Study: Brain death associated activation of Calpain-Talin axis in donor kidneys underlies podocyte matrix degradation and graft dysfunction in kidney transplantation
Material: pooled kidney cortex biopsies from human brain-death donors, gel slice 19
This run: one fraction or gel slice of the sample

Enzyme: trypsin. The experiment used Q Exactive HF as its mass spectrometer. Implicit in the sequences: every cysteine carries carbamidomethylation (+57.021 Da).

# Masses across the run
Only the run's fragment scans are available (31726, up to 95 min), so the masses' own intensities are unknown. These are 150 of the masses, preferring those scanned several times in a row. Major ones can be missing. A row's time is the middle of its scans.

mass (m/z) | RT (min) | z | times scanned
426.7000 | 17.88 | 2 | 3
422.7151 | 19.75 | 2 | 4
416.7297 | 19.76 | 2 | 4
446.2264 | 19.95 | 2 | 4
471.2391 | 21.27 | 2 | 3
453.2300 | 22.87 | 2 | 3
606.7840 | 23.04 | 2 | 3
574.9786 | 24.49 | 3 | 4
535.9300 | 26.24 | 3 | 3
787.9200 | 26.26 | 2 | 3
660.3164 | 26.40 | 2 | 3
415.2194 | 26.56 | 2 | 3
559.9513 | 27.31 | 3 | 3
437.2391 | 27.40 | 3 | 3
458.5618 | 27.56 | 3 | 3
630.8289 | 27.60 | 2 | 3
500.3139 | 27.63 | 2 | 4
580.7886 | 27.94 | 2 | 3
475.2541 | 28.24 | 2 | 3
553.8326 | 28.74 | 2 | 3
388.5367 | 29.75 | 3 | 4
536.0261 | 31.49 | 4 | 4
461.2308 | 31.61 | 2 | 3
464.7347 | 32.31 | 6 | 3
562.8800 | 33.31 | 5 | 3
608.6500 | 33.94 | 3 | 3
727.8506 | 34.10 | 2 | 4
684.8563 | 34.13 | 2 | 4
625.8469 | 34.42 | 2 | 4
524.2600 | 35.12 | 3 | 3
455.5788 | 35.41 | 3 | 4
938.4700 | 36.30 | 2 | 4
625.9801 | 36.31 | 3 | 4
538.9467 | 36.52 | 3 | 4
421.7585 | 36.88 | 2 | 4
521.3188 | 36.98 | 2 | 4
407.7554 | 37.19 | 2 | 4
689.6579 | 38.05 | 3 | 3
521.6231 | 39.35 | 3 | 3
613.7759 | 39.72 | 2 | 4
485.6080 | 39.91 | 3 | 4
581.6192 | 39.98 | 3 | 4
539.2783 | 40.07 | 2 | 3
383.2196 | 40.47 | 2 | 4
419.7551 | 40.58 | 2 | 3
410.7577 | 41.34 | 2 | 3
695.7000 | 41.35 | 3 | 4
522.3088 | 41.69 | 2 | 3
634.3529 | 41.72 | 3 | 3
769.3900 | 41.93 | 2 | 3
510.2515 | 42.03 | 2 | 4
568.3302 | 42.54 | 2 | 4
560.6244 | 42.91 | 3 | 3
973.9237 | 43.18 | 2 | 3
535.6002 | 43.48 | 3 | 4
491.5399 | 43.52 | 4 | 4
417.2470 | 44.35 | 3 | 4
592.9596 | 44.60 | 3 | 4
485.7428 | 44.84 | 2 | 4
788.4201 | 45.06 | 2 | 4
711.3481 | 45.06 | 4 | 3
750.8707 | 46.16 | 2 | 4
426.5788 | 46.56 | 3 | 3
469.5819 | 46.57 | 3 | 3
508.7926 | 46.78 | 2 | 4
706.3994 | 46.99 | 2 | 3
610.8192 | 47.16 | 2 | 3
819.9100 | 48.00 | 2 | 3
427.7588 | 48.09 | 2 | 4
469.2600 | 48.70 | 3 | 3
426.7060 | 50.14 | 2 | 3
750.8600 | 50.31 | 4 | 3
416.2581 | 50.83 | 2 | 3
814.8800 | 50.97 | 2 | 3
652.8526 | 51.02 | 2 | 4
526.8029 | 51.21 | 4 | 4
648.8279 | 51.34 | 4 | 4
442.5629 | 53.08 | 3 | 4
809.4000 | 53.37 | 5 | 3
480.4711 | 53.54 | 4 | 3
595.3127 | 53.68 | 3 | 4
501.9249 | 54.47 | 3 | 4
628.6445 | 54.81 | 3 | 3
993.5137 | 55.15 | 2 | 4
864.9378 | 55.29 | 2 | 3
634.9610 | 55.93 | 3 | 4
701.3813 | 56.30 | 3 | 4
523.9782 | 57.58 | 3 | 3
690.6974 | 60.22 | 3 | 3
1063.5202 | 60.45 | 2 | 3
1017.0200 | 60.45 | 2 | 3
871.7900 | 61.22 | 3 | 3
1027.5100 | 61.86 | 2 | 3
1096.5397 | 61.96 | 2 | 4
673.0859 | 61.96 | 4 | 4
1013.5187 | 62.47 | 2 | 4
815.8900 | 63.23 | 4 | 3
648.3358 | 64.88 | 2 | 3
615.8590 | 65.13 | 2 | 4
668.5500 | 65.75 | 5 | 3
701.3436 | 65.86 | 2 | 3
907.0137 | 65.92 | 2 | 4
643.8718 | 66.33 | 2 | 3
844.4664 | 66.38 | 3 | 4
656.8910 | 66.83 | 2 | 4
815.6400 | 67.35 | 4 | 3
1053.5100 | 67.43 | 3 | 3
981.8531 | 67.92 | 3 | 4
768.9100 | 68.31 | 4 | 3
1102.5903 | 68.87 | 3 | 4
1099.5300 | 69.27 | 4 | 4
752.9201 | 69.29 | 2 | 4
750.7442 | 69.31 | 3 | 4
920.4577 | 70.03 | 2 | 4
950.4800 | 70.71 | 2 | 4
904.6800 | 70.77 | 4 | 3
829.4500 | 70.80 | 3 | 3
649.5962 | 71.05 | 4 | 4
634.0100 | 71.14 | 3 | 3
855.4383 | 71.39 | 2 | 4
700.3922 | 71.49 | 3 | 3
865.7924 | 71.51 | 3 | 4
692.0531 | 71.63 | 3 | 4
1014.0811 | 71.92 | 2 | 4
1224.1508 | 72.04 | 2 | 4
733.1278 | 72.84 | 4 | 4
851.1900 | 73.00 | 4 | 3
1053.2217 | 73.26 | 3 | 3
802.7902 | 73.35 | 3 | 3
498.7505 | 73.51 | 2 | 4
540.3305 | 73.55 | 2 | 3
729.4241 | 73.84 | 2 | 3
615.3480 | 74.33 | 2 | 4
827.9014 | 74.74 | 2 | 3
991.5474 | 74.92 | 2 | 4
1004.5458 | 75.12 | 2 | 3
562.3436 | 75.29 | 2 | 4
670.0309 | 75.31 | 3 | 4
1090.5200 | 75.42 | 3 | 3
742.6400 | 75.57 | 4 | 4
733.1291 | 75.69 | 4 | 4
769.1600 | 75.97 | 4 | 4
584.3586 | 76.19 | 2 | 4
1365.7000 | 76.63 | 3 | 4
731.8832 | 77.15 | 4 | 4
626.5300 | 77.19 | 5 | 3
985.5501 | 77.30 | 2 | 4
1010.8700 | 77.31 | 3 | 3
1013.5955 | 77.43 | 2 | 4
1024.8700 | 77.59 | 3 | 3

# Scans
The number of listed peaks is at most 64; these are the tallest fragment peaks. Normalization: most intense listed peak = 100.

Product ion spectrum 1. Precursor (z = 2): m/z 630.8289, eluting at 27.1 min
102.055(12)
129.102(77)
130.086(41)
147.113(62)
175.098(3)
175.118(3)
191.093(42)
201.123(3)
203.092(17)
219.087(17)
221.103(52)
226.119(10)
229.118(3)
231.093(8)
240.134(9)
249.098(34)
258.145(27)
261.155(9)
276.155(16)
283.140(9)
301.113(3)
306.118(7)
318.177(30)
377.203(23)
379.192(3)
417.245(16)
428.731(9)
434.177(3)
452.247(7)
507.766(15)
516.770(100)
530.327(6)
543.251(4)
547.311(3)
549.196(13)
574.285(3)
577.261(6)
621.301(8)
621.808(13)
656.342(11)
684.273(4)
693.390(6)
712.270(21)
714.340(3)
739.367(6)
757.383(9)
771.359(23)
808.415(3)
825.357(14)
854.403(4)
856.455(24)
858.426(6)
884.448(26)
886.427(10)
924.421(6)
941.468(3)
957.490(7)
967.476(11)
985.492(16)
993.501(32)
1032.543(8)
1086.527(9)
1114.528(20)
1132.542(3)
Sequence: LDEREAGITEK
ID confidence: very likely, 90%
Peaks accounted for: y1 147.113 | y2 276.155 | y3 377.203 | y5 547.311 | y8^2 452.247 | y9 1032.543 | y9^2 516.770 | y10^2 574.285 | b2 229.118 | b6 714.340 | b7 771.359 | b8 884.448 | b9 985.492 | b10 1114.528 | y1-18 129.102 | y1-17 130.086 | y2-18 258.145 | y9-18^2 507.766 | b9-18 967.476 | a2 201.123 | a8 856.455 | E immonium 102.055

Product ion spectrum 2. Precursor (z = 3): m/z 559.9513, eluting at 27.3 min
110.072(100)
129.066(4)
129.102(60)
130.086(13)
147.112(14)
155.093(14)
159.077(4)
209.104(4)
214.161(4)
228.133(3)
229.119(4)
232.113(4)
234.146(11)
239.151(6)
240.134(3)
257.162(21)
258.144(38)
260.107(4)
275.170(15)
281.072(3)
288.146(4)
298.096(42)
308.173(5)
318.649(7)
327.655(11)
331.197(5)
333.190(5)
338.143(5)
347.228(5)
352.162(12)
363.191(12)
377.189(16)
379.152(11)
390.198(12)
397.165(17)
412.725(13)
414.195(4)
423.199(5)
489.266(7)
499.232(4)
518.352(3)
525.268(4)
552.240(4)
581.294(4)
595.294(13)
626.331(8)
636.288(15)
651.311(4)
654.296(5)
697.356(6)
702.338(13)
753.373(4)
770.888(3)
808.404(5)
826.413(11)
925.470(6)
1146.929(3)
Sequence: HCVKEVVEAHVDQK
ID confidence: near certain, 99%
Peaks accounted for: y1 147.112 | y2 275.170 | y3 390.198 | y4 489.266 | y5 626.331 | y6 697.356 | y7 826.413 | y8 925.470 | y13^2 770.888 | b2 298.096 | b3 397.165 | b4 525.268 | b5 654.296 | b5^2 327.655 | b6 753.373 | b6^2 377.189 | b10^2 595.294 | b12^2 702.338 | y1-18 129.102 | y1-17 130.086 | y2-18 257.162 | y2-17 258.144 | y7-18 808.404 | b3-18 379.152 | b5-18 636.288 | b5-18^2 318.649 | AH internal 209.104 | EV internal 229.119 | CV-28 internal 232.113 | CV internal 260.107 | AHV internal 308.173 | EAH internal 338.143 | HVD internal 352.162 | AHVD internal 423.199 | H immonium 110.072

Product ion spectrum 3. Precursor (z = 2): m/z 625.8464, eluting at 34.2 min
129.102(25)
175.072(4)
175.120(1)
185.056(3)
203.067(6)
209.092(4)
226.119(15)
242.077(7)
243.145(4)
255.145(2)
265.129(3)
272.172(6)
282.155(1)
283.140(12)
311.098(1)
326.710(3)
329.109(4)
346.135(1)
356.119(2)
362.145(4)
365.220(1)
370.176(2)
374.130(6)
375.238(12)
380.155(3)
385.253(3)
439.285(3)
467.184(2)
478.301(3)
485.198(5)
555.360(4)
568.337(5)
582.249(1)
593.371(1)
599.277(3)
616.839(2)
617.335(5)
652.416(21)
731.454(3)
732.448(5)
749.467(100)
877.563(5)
Sequence: DSGNKPPGLLPR
ID confidence: near certain, 99%
Peaks accounted for: y1 175.120 | y2 272.172 | y3 385.253 | y5 555.360 | y6 652.416 | y6^2 326.710 | y7 749.467 | y7^2 375.238 | y8 877.563 | y8^2 439.285 | y11^2 568.337 | b2 203.067 | b4 374.130 | b6 599.277 | y2-17 255.145 | y7-17 732.448 | b2-18 185.056 | b3-18 242.077 | b4-18 356.119 | b5-17 485.198 | b6-17 582.249 | a2 175.072 | a4 346.135 | precursor-18^2 616.839 | precursor-17^2 617.335 | NK internal 243.145 | PPGL internal 365.220 | PPGLL internal 478.301

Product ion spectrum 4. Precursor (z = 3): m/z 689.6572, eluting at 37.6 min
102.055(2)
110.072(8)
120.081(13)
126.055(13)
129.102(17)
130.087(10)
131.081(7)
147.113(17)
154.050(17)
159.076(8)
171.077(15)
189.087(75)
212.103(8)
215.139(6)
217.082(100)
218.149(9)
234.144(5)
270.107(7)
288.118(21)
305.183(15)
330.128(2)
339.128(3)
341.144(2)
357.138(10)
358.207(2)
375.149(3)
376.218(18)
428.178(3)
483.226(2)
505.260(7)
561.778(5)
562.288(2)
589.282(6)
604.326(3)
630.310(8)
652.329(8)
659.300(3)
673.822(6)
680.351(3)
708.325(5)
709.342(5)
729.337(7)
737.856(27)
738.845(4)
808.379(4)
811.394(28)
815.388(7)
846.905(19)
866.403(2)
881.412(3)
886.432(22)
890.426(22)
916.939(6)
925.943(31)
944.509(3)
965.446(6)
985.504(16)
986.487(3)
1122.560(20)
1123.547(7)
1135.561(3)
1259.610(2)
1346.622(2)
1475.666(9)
Sequence: SEASAFGASHHVAYFEASAK
ID confidence: near certain, 99%
Peaks accounted for: y1 147.113 | y2 218.149 | y3 305.183 | y4 376.218 | y5 505.260 | y6 652.329 | y7 815.388 | y8 886.432 | y9 985.504 | y10 1122.560 | y10^2 561.778 | y11 1259.610 | y11^2 630.310 | y12 1346.622 | y12^2 673.822 | y13^2 709.342 | y14^2 737.856 | y15^2 811.394 | y16^2 846.905 | y17^2 890.426 | y18^2 925.943 | b2 217.082 | b3 288.118 | b4 375.149 | b14^2 708.325 | y1-18 129.102 | y1-17 130.087 | y4-18 358.207 | y14-17^2 729.337 | y17-18^2 881.412 | y18-18^2 916.939 | b3-18 270.107 | b4-18 357.138 | b5-18 428.178 | a2 189.087 | AS-28 internal 131.081 | AS internal 159.076 | E immonium 102.055 | H immonium 110.072 | F immonium 120.081

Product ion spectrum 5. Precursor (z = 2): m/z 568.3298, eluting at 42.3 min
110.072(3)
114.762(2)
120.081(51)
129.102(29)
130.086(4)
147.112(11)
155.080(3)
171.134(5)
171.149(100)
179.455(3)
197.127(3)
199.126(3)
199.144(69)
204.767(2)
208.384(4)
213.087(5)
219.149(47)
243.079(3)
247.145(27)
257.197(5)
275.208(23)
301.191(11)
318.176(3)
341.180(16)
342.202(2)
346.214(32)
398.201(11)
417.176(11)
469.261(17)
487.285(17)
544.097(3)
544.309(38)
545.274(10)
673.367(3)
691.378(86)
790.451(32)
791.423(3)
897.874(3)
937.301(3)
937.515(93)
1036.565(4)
Sequence: VVFVFGPDKK
ID confidence: near certain, 99%
Peaks accounted for: y1 147.112 | y2 275.208 | y4 487.285 | y5 544.309 | y6 691.378 | y7 790.451 | y8 937.515 | y8^2 469.261 | b2 199.144 | b3 346.214 | y1-18 129.102 | y1-17 130.086 | y2-18 257.197 | y6-18 673.367 | a2 171.149 | GP internal 155.080 | PD internal 213.087 | VF-28 internal 219.149 | VF internal 247.145 | PDK internal 341.180 | GPDK internal 398.201 | FGPD internal 417.176 | F immonium 120.081

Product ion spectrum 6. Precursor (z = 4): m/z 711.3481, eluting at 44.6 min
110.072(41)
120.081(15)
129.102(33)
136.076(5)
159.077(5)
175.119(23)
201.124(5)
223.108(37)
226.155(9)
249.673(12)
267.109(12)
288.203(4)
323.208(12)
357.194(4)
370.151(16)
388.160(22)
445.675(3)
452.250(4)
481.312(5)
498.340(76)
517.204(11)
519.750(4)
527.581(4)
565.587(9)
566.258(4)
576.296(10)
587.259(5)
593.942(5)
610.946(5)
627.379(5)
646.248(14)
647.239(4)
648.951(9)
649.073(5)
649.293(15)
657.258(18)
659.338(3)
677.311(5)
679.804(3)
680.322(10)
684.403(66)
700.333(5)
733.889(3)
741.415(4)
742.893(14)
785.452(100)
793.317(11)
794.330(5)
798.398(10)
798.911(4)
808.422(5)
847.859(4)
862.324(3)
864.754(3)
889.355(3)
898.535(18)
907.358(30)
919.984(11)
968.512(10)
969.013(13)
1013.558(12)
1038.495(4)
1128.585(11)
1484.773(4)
Sequence: SYHEEFNPPKEPMKDDITGEPLIR
ID confidence: near certain, 99%
Peaks accounted for: y1 175.119 | y2 288.203 | y4 498.340 | y4^2 249.673 | y5 627.379 | y6 684.403 | y7 785.452 | y8 898.535 | y9 1013.558 | y10 1128.585 | y13 1484.773 | y13^2 742.893 | y16^2 919.984 | y17^2 968.512 | y22^3 864.754 | b3 388.160 | b4 517.204 | b5 646.248 | b6 793.317 | b7 907.358 | b11^2 679.804 | b16^3 648.951 | y4-17 481.312 | y13-18^2 733.889 | b3-18 370.151 | b7-18 889.355 | a2 223.108 | TG internal 159.077 | PK internal 226.155 | HE internal 267.109 | PPK internal 323.208 | PMK internal 357.194 | PPKE internal 452.250 | PMKDDI internal 700.333 | H immonium 110.072 | F immonium 120.081 | Y immonium 136.076 | y17^2 iso1 969.013

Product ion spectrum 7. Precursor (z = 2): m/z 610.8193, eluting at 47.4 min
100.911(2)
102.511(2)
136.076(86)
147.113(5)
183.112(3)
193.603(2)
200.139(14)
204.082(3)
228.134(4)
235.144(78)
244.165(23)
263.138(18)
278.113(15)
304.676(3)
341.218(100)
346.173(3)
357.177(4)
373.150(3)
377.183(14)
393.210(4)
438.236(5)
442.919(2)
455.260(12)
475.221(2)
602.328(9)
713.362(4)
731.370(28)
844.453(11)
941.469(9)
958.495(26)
Sequence: VYNIEFNPPK
ID confidence: near certain, 99%
Peaks accounted for: y1 147.113 | y2 244.165 | y3 341.218 | y4 455.260 | y5 602.328 | y6 731.370 | y7 844.453 | y8 958.495 | b2 263.138 | b3 377.183 | y4-17 438.236 | y6-18 713.362 | y8-17 941.469 | a2 235.144 | NI-28 internal 200.139 | NI internal 228.134 | YN internal 278.113 | NIE internal 357.177 | Y immonium 136.076

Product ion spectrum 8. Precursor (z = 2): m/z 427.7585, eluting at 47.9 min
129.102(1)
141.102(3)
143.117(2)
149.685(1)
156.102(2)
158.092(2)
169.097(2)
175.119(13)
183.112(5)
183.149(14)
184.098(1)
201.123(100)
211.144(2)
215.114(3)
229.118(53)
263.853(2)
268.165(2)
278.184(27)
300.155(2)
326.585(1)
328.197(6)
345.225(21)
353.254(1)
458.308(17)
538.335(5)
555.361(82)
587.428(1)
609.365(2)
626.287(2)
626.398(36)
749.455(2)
Sequence: DLAPIGIR
ID confidence: near certain, 99%
Peaks accounted for: y1 175.119 | y3 345.225 | y4 458.308 | y5 555.361 | y5^2 278.184 | y6 626.398 | b2 229.118 | b3 300.155 | y1-17 158.092 | y3-17 328.197 | y5-17 538.335 | a2 201.123 | AP-28 internal 141.102 | AP internal 169.097 | PI-28 internal 183.149 | PI internal 211.144 | PIG internal 268.165

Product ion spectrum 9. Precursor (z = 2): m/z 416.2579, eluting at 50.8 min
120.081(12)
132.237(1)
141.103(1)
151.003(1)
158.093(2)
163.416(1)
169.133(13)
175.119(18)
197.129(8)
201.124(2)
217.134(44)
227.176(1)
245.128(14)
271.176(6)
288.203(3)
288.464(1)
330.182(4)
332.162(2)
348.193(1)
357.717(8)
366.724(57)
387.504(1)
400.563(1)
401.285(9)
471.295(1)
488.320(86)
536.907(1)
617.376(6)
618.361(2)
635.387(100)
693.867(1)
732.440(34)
Sequence: VPFSLLR
ID confidence: near certain, 99%
Peaks accounted for: y1 175.119 | y2 288.203 | y3 401.285 | y4 488.320 | y5 635.387 | y6 732.440 | y6^2 366.724 | b2 197.129 | y1-17 158.093 | y2-17 271.176 | y4-17 471.295 | y5-18 617.376 | y5-17 618.361 | y6-18^2 357.717 | a2 169.133 | SL internal 201.124 | PF-28 internal 217.134 | LL internal 227.176 | PF internal 245.128 | FSL-18 internal 330.182 | PFS internal 332.162 | FSL internal 348.193 | F immonium 120.081

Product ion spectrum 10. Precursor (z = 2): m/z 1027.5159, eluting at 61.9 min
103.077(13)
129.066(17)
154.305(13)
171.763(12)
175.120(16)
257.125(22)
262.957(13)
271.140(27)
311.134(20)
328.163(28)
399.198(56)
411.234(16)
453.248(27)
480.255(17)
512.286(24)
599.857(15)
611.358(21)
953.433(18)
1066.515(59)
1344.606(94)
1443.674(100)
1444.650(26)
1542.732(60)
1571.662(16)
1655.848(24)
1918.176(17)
Sequence: GAQAAIVVYDITNEESFAR
ID confidence: near certain, 99%
Peaks accounted for: y1 175.120 | y4 480.255 | y8 953.433 | y9 1066.515 | y11 1344.606 | y12 1443.674 | y13 1542.732 | y14 1655.848 | b2 129.066 | b3 257.125 | b4 328.163 | b5 399.198 | b6 512.286 | b7 611.358 | b4-17 311.134 | AQA internal 271.140

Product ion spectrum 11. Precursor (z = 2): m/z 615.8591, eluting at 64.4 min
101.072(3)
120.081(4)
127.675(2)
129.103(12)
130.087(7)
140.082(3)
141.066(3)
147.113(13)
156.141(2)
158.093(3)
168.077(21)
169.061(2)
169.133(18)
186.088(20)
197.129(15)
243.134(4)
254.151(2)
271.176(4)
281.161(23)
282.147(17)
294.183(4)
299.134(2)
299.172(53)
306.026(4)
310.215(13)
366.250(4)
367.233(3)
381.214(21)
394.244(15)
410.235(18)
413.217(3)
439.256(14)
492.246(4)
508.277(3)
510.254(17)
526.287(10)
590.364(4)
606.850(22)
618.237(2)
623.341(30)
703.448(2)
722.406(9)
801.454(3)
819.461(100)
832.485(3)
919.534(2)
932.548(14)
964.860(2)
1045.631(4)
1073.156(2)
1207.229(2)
Sequence: QGLLPVLESFK
ID confidence: near certain, 99%
Peaks accounted for: y1 147.113 | y2 294.183 | y3 381.214 | y4 510.254 | y5 623.341 | y6 722.406 | y7 819.461 | y7^2 410.235 | y8 932.548 | y9 1045.631 | b2 186.088 | b3 299.172 | y1-18 129.103 | y1-17 130.087 | y4-18 492.246 | y7-18 801.454 | b2-18 168.077 | b2-17 169.061 | b3-18 281.161 | b3-17 282.147 | b4-18 394.244 | b6-18 590.364 | b7-18 703.448 | b9-18 919.534 | a1 101.072 | a2 158.093 | a3 271.176 | precursor-18^2 606.850 | PV-28 internal 169.133 | PV internal 197.129 | LE internal 243.134 | LPV internal 310.215 | PVLE internal 439.256 | PVLES internal 526.287 | F immonium 120.081

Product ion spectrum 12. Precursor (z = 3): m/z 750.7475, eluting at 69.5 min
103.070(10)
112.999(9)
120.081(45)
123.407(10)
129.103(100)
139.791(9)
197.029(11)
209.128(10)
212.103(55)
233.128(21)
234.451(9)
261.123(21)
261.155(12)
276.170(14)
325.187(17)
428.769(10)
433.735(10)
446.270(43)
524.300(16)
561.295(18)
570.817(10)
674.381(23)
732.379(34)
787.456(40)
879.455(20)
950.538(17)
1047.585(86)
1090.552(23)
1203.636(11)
Sequence: FKLDLDFPNLPYLLDGKNK
ID confidence: near certain, 99%
Peaks accounted for: y2 261.155 | y4 446.270 | y5 561.295 | y6 674.381 | y7 787.456 | y8 950.538 | y9 1047.585 | y9^2 524.300 | b2 276.170 | b6 732.379 | b7 879.455 | b9 1090.552 | b10 1203.636 | y1-18 129.103 | PN internal 212.103 | PY-28 internal 233.128 | PY internal 261.123 | PNL internal 325.187 | F immonium 120.081

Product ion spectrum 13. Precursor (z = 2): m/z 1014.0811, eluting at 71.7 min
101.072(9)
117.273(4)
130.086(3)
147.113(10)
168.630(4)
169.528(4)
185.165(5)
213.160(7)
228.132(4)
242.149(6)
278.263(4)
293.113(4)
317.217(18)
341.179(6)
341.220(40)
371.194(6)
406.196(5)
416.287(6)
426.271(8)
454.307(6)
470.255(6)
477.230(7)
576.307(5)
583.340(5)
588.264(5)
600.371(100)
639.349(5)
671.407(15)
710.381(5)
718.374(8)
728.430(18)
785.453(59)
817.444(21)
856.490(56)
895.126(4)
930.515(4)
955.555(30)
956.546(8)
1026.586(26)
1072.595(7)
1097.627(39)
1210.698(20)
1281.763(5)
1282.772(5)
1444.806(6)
Sequence: LVQIEYALAAVAGGAPSVGIK
ID confidence: near certain, 99%
Peaks accounted for: y1 147.113 | y3 317.217 | y4 416.287 | y6 600.371 | y7 671.407 | y8 728.430 | y9 785.453 | y10 856.490 | y11 955.555 | y12 1026.586 | y13 1097.627 | y14 1210.698 | y15 1281.763 | y16 1444.806 | b2 213.160 | b3 341.220 | b4 454.307 | b5 583.340 | b7 817.444 | b8 930.515 | b10 1072.595 | y1-17 130.086 | a2 185.165 | VQ internal 228.132 | QI internal 242.149 | EY internal 293.113 | PSVG internal 341.179 | QIE internal 371.194 | IEY internal 406.196 | IEYA internal 477.230 | Q immonium 101.072 | y15 iso1 1282.772

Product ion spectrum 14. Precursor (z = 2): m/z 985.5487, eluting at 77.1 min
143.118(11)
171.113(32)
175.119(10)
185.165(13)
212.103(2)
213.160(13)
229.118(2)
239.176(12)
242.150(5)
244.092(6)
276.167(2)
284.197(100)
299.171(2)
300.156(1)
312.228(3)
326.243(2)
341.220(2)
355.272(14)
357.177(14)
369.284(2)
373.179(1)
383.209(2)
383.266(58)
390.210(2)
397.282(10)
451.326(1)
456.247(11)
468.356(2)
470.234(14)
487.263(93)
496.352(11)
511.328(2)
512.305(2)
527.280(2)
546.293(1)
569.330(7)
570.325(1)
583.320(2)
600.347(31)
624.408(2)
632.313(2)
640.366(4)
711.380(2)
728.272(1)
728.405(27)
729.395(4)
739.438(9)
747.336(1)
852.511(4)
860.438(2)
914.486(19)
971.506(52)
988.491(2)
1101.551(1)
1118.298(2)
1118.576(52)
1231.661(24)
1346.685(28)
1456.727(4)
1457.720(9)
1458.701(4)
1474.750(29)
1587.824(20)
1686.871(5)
Sequence: AVIVIQDIFGWQLPNTR
ID confidence: near certain, 99%
Peaks accounted for: y1 175.119 | y2 276.167 | y3 390.210 | y4 487.263 | y5 600.347 | y6 728.405 | y7 914.486 | y8 971.506 | y9 1118.576 | y10 1231.661 | y11 1346.685 | y12 1474.750 | y13 1587.824 | b2 171.113 | b3 284.197 | b4 383.266 | b5 496.352 | b6 624.408 | b7 739.438 | y3-17 373.179 | y4-17 470.234 | y5-17 583.320 | y6-17 711.380 | y9-17 1101.551 | y12-18 1456.727 | y12-17 1457.720 | a2 143.118 | a4 355.272 | a5 468.356 | VI-28 internal 185.165 | PN internal 212.103 | VI internal 213.160 | DI internal 229.118 | IQ internal 242.150 | QD internal 244.092 | VIV internal 312.228 | IVI internal 326.243 | VIQ internal 341.220 | IQD internal 357.177 | VIQD internal 456.247

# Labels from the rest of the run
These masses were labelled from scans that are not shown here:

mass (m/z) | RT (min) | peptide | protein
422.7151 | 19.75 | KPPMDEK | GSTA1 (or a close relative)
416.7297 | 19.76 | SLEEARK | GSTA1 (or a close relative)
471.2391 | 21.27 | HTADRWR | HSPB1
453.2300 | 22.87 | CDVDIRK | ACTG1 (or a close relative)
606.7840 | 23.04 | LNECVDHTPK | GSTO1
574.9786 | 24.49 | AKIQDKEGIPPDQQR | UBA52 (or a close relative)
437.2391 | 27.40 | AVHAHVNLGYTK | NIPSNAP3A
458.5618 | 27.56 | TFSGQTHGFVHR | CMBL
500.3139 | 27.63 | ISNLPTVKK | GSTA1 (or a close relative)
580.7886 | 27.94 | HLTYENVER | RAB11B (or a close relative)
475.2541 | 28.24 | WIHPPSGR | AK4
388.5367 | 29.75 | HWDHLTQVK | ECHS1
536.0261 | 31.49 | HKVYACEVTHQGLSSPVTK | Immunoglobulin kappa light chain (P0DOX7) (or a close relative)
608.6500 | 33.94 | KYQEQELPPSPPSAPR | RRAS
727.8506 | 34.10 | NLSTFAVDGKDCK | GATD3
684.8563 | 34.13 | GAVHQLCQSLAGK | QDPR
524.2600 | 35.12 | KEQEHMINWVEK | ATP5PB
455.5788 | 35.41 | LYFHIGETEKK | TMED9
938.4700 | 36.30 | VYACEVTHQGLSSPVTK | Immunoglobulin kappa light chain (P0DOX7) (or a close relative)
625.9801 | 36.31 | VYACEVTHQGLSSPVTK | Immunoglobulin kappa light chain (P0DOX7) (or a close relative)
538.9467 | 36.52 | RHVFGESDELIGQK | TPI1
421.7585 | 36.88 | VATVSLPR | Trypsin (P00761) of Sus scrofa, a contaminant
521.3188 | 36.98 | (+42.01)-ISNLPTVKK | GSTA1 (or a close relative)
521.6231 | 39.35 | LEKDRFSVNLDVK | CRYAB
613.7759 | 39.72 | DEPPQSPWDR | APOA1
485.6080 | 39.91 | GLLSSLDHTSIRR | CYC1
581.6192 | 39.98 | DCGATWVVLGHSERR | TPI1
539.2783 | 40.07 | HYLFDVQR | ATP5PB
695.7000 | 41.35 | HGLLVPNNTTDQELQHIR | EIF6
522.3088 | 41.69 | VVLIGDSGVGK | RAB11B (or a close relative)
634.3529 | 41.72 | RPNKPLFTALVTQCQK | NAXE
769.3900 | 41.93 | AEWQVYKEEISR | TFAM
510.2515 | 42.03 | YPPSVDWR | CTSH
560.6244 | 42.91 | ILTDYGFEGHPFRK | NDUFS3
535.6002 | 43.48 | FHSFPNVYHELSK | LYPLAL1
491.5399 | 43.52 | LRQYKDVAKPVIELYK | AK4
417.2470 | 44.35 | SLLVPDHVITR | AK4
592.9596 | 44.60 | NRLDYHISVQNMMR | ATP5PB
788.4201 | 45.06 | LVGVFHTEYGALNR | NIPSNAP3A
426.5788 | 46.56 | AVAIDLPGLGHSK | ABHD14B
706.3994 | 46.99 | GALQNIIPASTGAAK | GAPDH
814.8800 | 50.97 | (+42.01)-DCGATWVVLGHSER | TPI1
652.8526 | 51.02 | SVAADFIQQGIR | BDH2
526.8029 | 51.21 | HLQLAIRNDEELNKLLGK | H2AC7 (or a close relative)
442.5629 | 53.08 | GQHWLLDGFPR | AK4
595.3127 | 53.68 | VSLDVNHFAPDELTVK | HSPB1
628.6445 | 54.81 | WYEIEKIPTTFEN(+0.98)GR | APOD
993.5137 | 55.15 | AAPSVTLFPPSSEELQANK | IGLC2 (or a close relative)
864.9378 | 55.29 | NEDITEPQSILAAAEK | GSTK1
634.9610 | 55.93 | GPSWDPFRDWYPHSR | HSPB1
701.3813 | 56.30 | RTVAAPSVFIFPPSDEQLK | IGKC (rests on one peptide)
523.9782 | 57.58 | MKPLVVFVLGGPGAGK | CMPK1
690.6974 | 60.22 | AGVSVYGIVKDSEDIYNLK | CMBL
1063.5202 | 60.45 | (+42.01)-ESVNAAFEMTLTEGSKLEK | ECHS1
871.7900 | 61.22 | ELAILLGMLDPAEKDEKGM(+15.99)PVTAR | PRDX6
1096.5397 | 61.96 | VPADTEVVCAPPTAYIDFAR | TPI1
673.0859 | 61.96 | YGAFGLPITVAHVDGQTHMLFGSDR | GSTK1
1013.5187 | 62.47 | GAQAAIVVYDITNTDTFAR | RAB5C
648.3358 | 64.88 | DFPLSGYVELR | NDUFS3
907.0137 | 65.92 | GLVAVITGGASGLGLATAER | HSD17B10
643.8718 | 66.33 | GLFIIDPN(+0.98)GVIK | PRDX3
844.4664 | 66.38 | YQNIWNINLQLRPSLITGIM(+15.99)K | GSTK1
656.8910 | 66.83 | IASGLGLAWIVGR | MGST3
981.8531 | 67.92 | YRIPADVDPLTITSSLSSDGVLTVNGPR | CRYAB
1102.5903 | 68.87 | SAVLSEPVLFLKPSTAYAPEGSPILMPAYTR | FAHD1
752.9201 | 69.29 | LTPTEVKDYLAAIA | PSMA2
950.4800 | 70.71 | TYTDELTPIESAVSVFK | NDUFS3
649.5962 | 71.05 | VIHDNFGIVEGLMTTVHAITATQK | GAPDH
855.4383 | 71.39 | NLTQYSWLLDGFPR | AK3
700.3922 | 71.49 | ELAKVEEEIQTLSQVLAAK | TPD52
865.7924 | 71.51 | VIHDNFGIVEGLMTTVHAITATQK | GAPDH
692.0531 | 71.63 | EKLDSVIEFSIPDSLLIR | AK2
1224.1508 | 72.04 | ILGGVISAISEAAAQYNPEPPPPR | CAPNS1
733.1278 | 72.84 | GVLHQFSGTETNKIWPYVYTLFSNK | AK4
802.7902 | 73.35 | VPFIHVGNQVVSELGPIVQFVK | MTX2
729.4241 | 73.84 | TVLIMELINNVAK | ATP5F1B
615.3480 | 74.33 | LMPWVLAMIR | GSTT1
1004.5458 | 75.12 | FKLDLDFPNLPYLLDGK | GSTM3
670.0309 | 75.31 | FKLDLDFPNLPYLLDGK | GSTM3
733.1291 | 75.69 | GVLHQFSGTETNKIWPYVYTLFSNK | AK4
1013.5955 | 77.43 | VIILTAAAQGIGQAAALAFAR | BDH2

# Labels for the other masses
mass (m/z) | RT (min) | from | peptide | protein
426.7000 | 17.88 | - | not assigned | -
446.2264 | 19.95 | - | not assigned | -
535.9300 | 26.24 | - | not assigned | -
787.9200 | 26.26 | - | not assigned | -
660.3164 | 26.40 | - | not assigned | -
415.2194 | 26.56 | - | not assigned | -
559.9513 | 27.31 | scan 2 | HCVKEVVEAHVDQK | GATD3
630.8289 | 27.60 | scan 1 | LDEREAGITEK | TPI1
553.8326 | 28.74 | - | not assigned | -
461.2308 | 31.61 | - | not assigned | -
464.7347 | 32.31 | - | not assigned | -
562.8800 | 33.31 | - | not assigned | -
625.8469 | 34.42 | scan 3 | DSGNKPPGLLPR | GSTK1
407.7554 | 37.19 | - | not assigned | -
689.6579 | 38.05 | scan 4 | SEASAFGASHHVAYFEASAK | RRAS
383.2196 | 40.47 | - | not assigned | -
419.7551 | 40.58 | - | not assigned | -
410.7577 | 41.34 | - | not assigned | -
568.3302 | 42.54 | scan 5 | VVFVFGPDKK | PRDX6
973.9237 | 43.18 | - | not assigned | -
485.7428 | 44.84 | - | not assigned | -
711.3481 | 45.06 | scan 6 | SYHEEFNPPKEPMKDDITGEPLIR | AK2
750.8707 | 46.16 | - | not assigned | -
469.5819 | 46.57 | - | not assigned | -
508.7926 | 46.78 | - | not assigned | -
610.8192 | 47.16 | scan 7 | VYNIEFNPPK | AK3
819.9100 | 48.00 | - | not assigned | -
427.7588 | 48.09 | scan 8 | DLAPIGIR | HSD17B10
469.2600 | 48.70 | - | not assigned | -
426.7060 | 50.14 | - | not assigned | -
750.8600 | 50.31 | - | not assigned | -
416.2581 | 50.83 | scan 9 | VPFSLLR | HSPB1
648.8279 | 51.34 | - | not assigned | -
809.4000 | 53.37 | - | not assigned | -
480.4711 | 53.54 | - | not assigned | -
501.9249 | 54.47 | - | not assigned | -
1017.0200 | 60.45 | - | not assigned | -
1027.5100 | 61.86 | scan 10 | GAQAAIVVYDITNEESFAR | RAB5A
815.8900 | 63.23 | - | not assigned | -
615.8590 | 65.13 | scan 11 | QGLLPVLESFK | APOA1
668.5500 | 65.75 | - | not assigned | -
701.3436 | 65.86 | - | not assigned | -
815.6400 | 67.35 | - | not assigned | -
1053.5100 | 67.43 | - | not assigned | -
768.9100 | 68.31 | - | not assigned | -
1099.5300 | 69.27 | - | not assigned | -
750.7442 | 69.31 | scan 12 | FKLDLDFPNLPYLLDGKNK | GSTM3
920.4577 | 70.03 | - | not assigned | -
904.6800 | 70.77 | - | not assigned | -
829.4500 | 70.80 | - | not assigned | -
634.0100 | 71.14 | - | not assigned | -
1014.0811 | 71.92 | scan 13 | LVQIEYALAAVAGGAPSVGIK | PSMA2
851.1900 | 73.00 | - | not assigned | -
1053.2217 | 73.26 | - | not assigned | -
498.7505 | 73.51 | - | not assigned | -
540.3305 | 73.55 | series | probably a PEG-type polymer or detergent, in a series 44.026 Da apart in neutral mass | -
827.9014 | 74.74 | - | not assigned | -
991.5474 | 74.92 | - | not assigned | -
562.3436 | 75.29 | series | probably a PEG-type polymer or detergent, in a series 44.026 Da apart in neutral mass | -
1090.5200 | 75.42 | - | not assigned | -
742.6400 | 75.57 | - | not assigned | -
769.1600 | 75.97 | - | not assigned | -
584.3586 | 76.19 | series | probably a PEG-type polymer or detergent, in a series 44.026 Da apart in neutral mass | -
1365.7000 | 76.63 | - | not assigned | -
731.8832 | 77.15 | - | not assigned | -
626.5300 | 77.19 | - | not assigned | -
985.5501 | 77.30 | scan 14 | AVIVIQDIFGWQLPNTR | CMBL
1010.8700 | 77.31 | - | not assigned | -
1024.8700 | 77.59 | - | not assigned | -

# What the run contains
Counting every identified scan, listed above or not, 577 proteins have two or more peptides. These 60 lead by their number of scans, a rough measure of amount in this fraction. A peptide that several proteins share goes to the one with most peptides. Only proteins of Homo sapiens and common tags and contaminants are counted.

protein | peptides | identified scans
Glutathione S-transferase A1 (GSTA1, P08263) | 32 | 256
Triosephosphate isomerase (TPI1, P60174) | 30 | 214
Adenylate kinase 4, mitochondrial (AK4, P27144) | 24 | 166
Peroxiredoxin-6 (PRDX6, P30041) | 29 | 138
Enoyl-CoA hydratase, mitochondrial (ECHS1, P30084) | 31 | 107
Heat shock protein beta-1 (HSPB1, P04792) | 23 | 97
3-hydroxyacyl-CoA dehydrogenase type-2 (HSD17B10, Q99714) | 19 | 81
Glutamine amidotransferase-like class 1 domain-containing protein 3, mitochondrial (GATD3, P0DPI2) | 25 | 70
Carboxymethylenebutenolidase homolog (CMBL, Q96DG6) | 25 | 63
Alpha-crystallin B chain (CRYAB, P02511) | 20 | 61
L-xylulose reductase (DCXR, Q7Z4W1) | 23 | 59
ATP synthase peripheral stalk subunit b, mitochondrial (ATP5PB, P24539) | 22 | 54
Glutathione S-transferase Mu 3 (GSTM3, P21266) | 25 | 52
Oxaloacetate tautomerase FAHD1, mitochondrial (FAHD1, Q6P587) | 18 | 51
Glutathione S-transferase kappa 1 (GSTK1, Q9Y2Q3) | 18 | 50
Apolipoprotein A-I (APOA1, P02647) | 28 | 49
Dehydrogenase/reductase SDR family member 6 (BDH2, Q9BUT1) | 20 | 49
NADH dehydrogenase [ubiquinone] iron-sulfur protein 3, mitochondrial (NDUFS3, O75489) | 25 | 46
Adenylate kinase 2, mitochondrial (AK2, P54819) | 23 | 45
Dihydropteridine reductase (QDPR, P09417) | 17 | 45
B-cell receptor-associated protein 31 (BCAP31, P51572) | 23 | 41
Immunoglobulin kappa light chain (P0DOX7) (or a close relative) | 11 | 40
Ribosyldihydronicotinamide dehydrogenase [quinone] (NQO2, P16083) | 16 | 39
Glyceraldehyde-3-phosphate dehydrogenase (GAPDH, P04406) | 20 | 37
Cytochrome b-c1 complex subunit Rieske, mitochondrial (UQCRFS1, P47985) | 15 | 37
GTP:AMP phosphotransferase AK3, mitochondrial (AK3, Q9UIJ7) | 23 | 35
Glutathione S-transferase theta-1 (GSTT1, P30711) | 18 | 35
Actin, cytoplasmic 2 (ACTG1, P63261) | 24 | 34
Phosphatidylethanolamine-binding protein 1 (PEBP1, P30086) | 12 | 34
MICOS complex subunit MIC19 (CHCHD3, Q9NX63) | 25 | 33
Ras-related protein Rab-11B (RAB11B, Q15907) | 17 | 32
Mitochondrial peptide methionine sulfoxide reductase (MSRA, Q9UJ68) | 17 | 31
Phosphoenolpyruvate carboxykinase [GTP], mitochondrial (PCK2, Q16822) | 23 | 30
Proteasome subunit alpha type-2 (PSMA2, P25787) | 12 | 29
Ras-related protein Rab-5C (RAB5C, P51148) | 13 | 28
Protein NipSnap homolog 3A (NIPSNAP3A, Q9UFN0) | 12 | 28
Transgelin (TAGLN, Q01995) | 19 | 27
Lysophospholipase-like protein 1 (LYPLAL1, Q5VWZ2) | 14 | 27
Ubiquitin carboxyl-terminal hydrolase isozyme L1 (UCHL1, P09936) | 14 | 27
Large ribosomal subunit protein uL1 (RPL10A, P62906) | 20 | 26
Cathepsin B (CTSB, P07858) | 10 | 26
Protein NipSnap homolog 1 (NIPSNAP1, Q9BPW8) | 17 | 24
Proteasome subunit alpha type-6 (PSMA6, P60900) | 16 | 24
Vesicle-trafficking protein SEC22b (SEC22B, O75396) | 14 | 24
Pro-cathepsin H (CTSH, P09668) | 13 | 24
Apolipoprotein D (APOD, P05090) | 13 | 24
ATP synthase F(1) complex subunit alpha, mitochondrial (ATP5F1A, P25705) | 20 | 23
Peroxiredoxin-1 (PRDX1, Q06830) | 17 | 23
Large ribosomal subunit protein uL16 (RPL10, P27635) | 13 | 23
Superoxide dismutase [Mn], mitochondrial (SOD2, P04179) | 12 | 23
Ubiquitin-ribosomal protein eL40 fusion protein (UBA52, P62987) (or a close relative) | 6 | 23
Glutathione S-transferase Mu 1 (GSTM1, P09488) | 14 | 22
Small ribosomal subunit protein eS8 (RPS8, P62241) | 13 | 22
Transcription factor A, mitochondrial (TFAM, Q00059) | 17 | 21
Small ribosomal subunit protein uS4 (RPS9, P46781) | 15 | 21
3-oxoacyl-[acyl-carrier-protein] reductase (CBR4, Q8N4T8) | 14 | 21
Ras-related protein Ral-B (RALB, P11234) | 14 | 21
Parkinson disease protein 7 (PARK7, Q99497) | 13 | 21
Cytochrome c1, heme protein, mitochondrial (CYC1, P08574) | 11 | 21
NADH dehydrogenase [ubiquinone] flavoprotein 2, mitochondrial (NDUFV2, P19404) | 11 | 21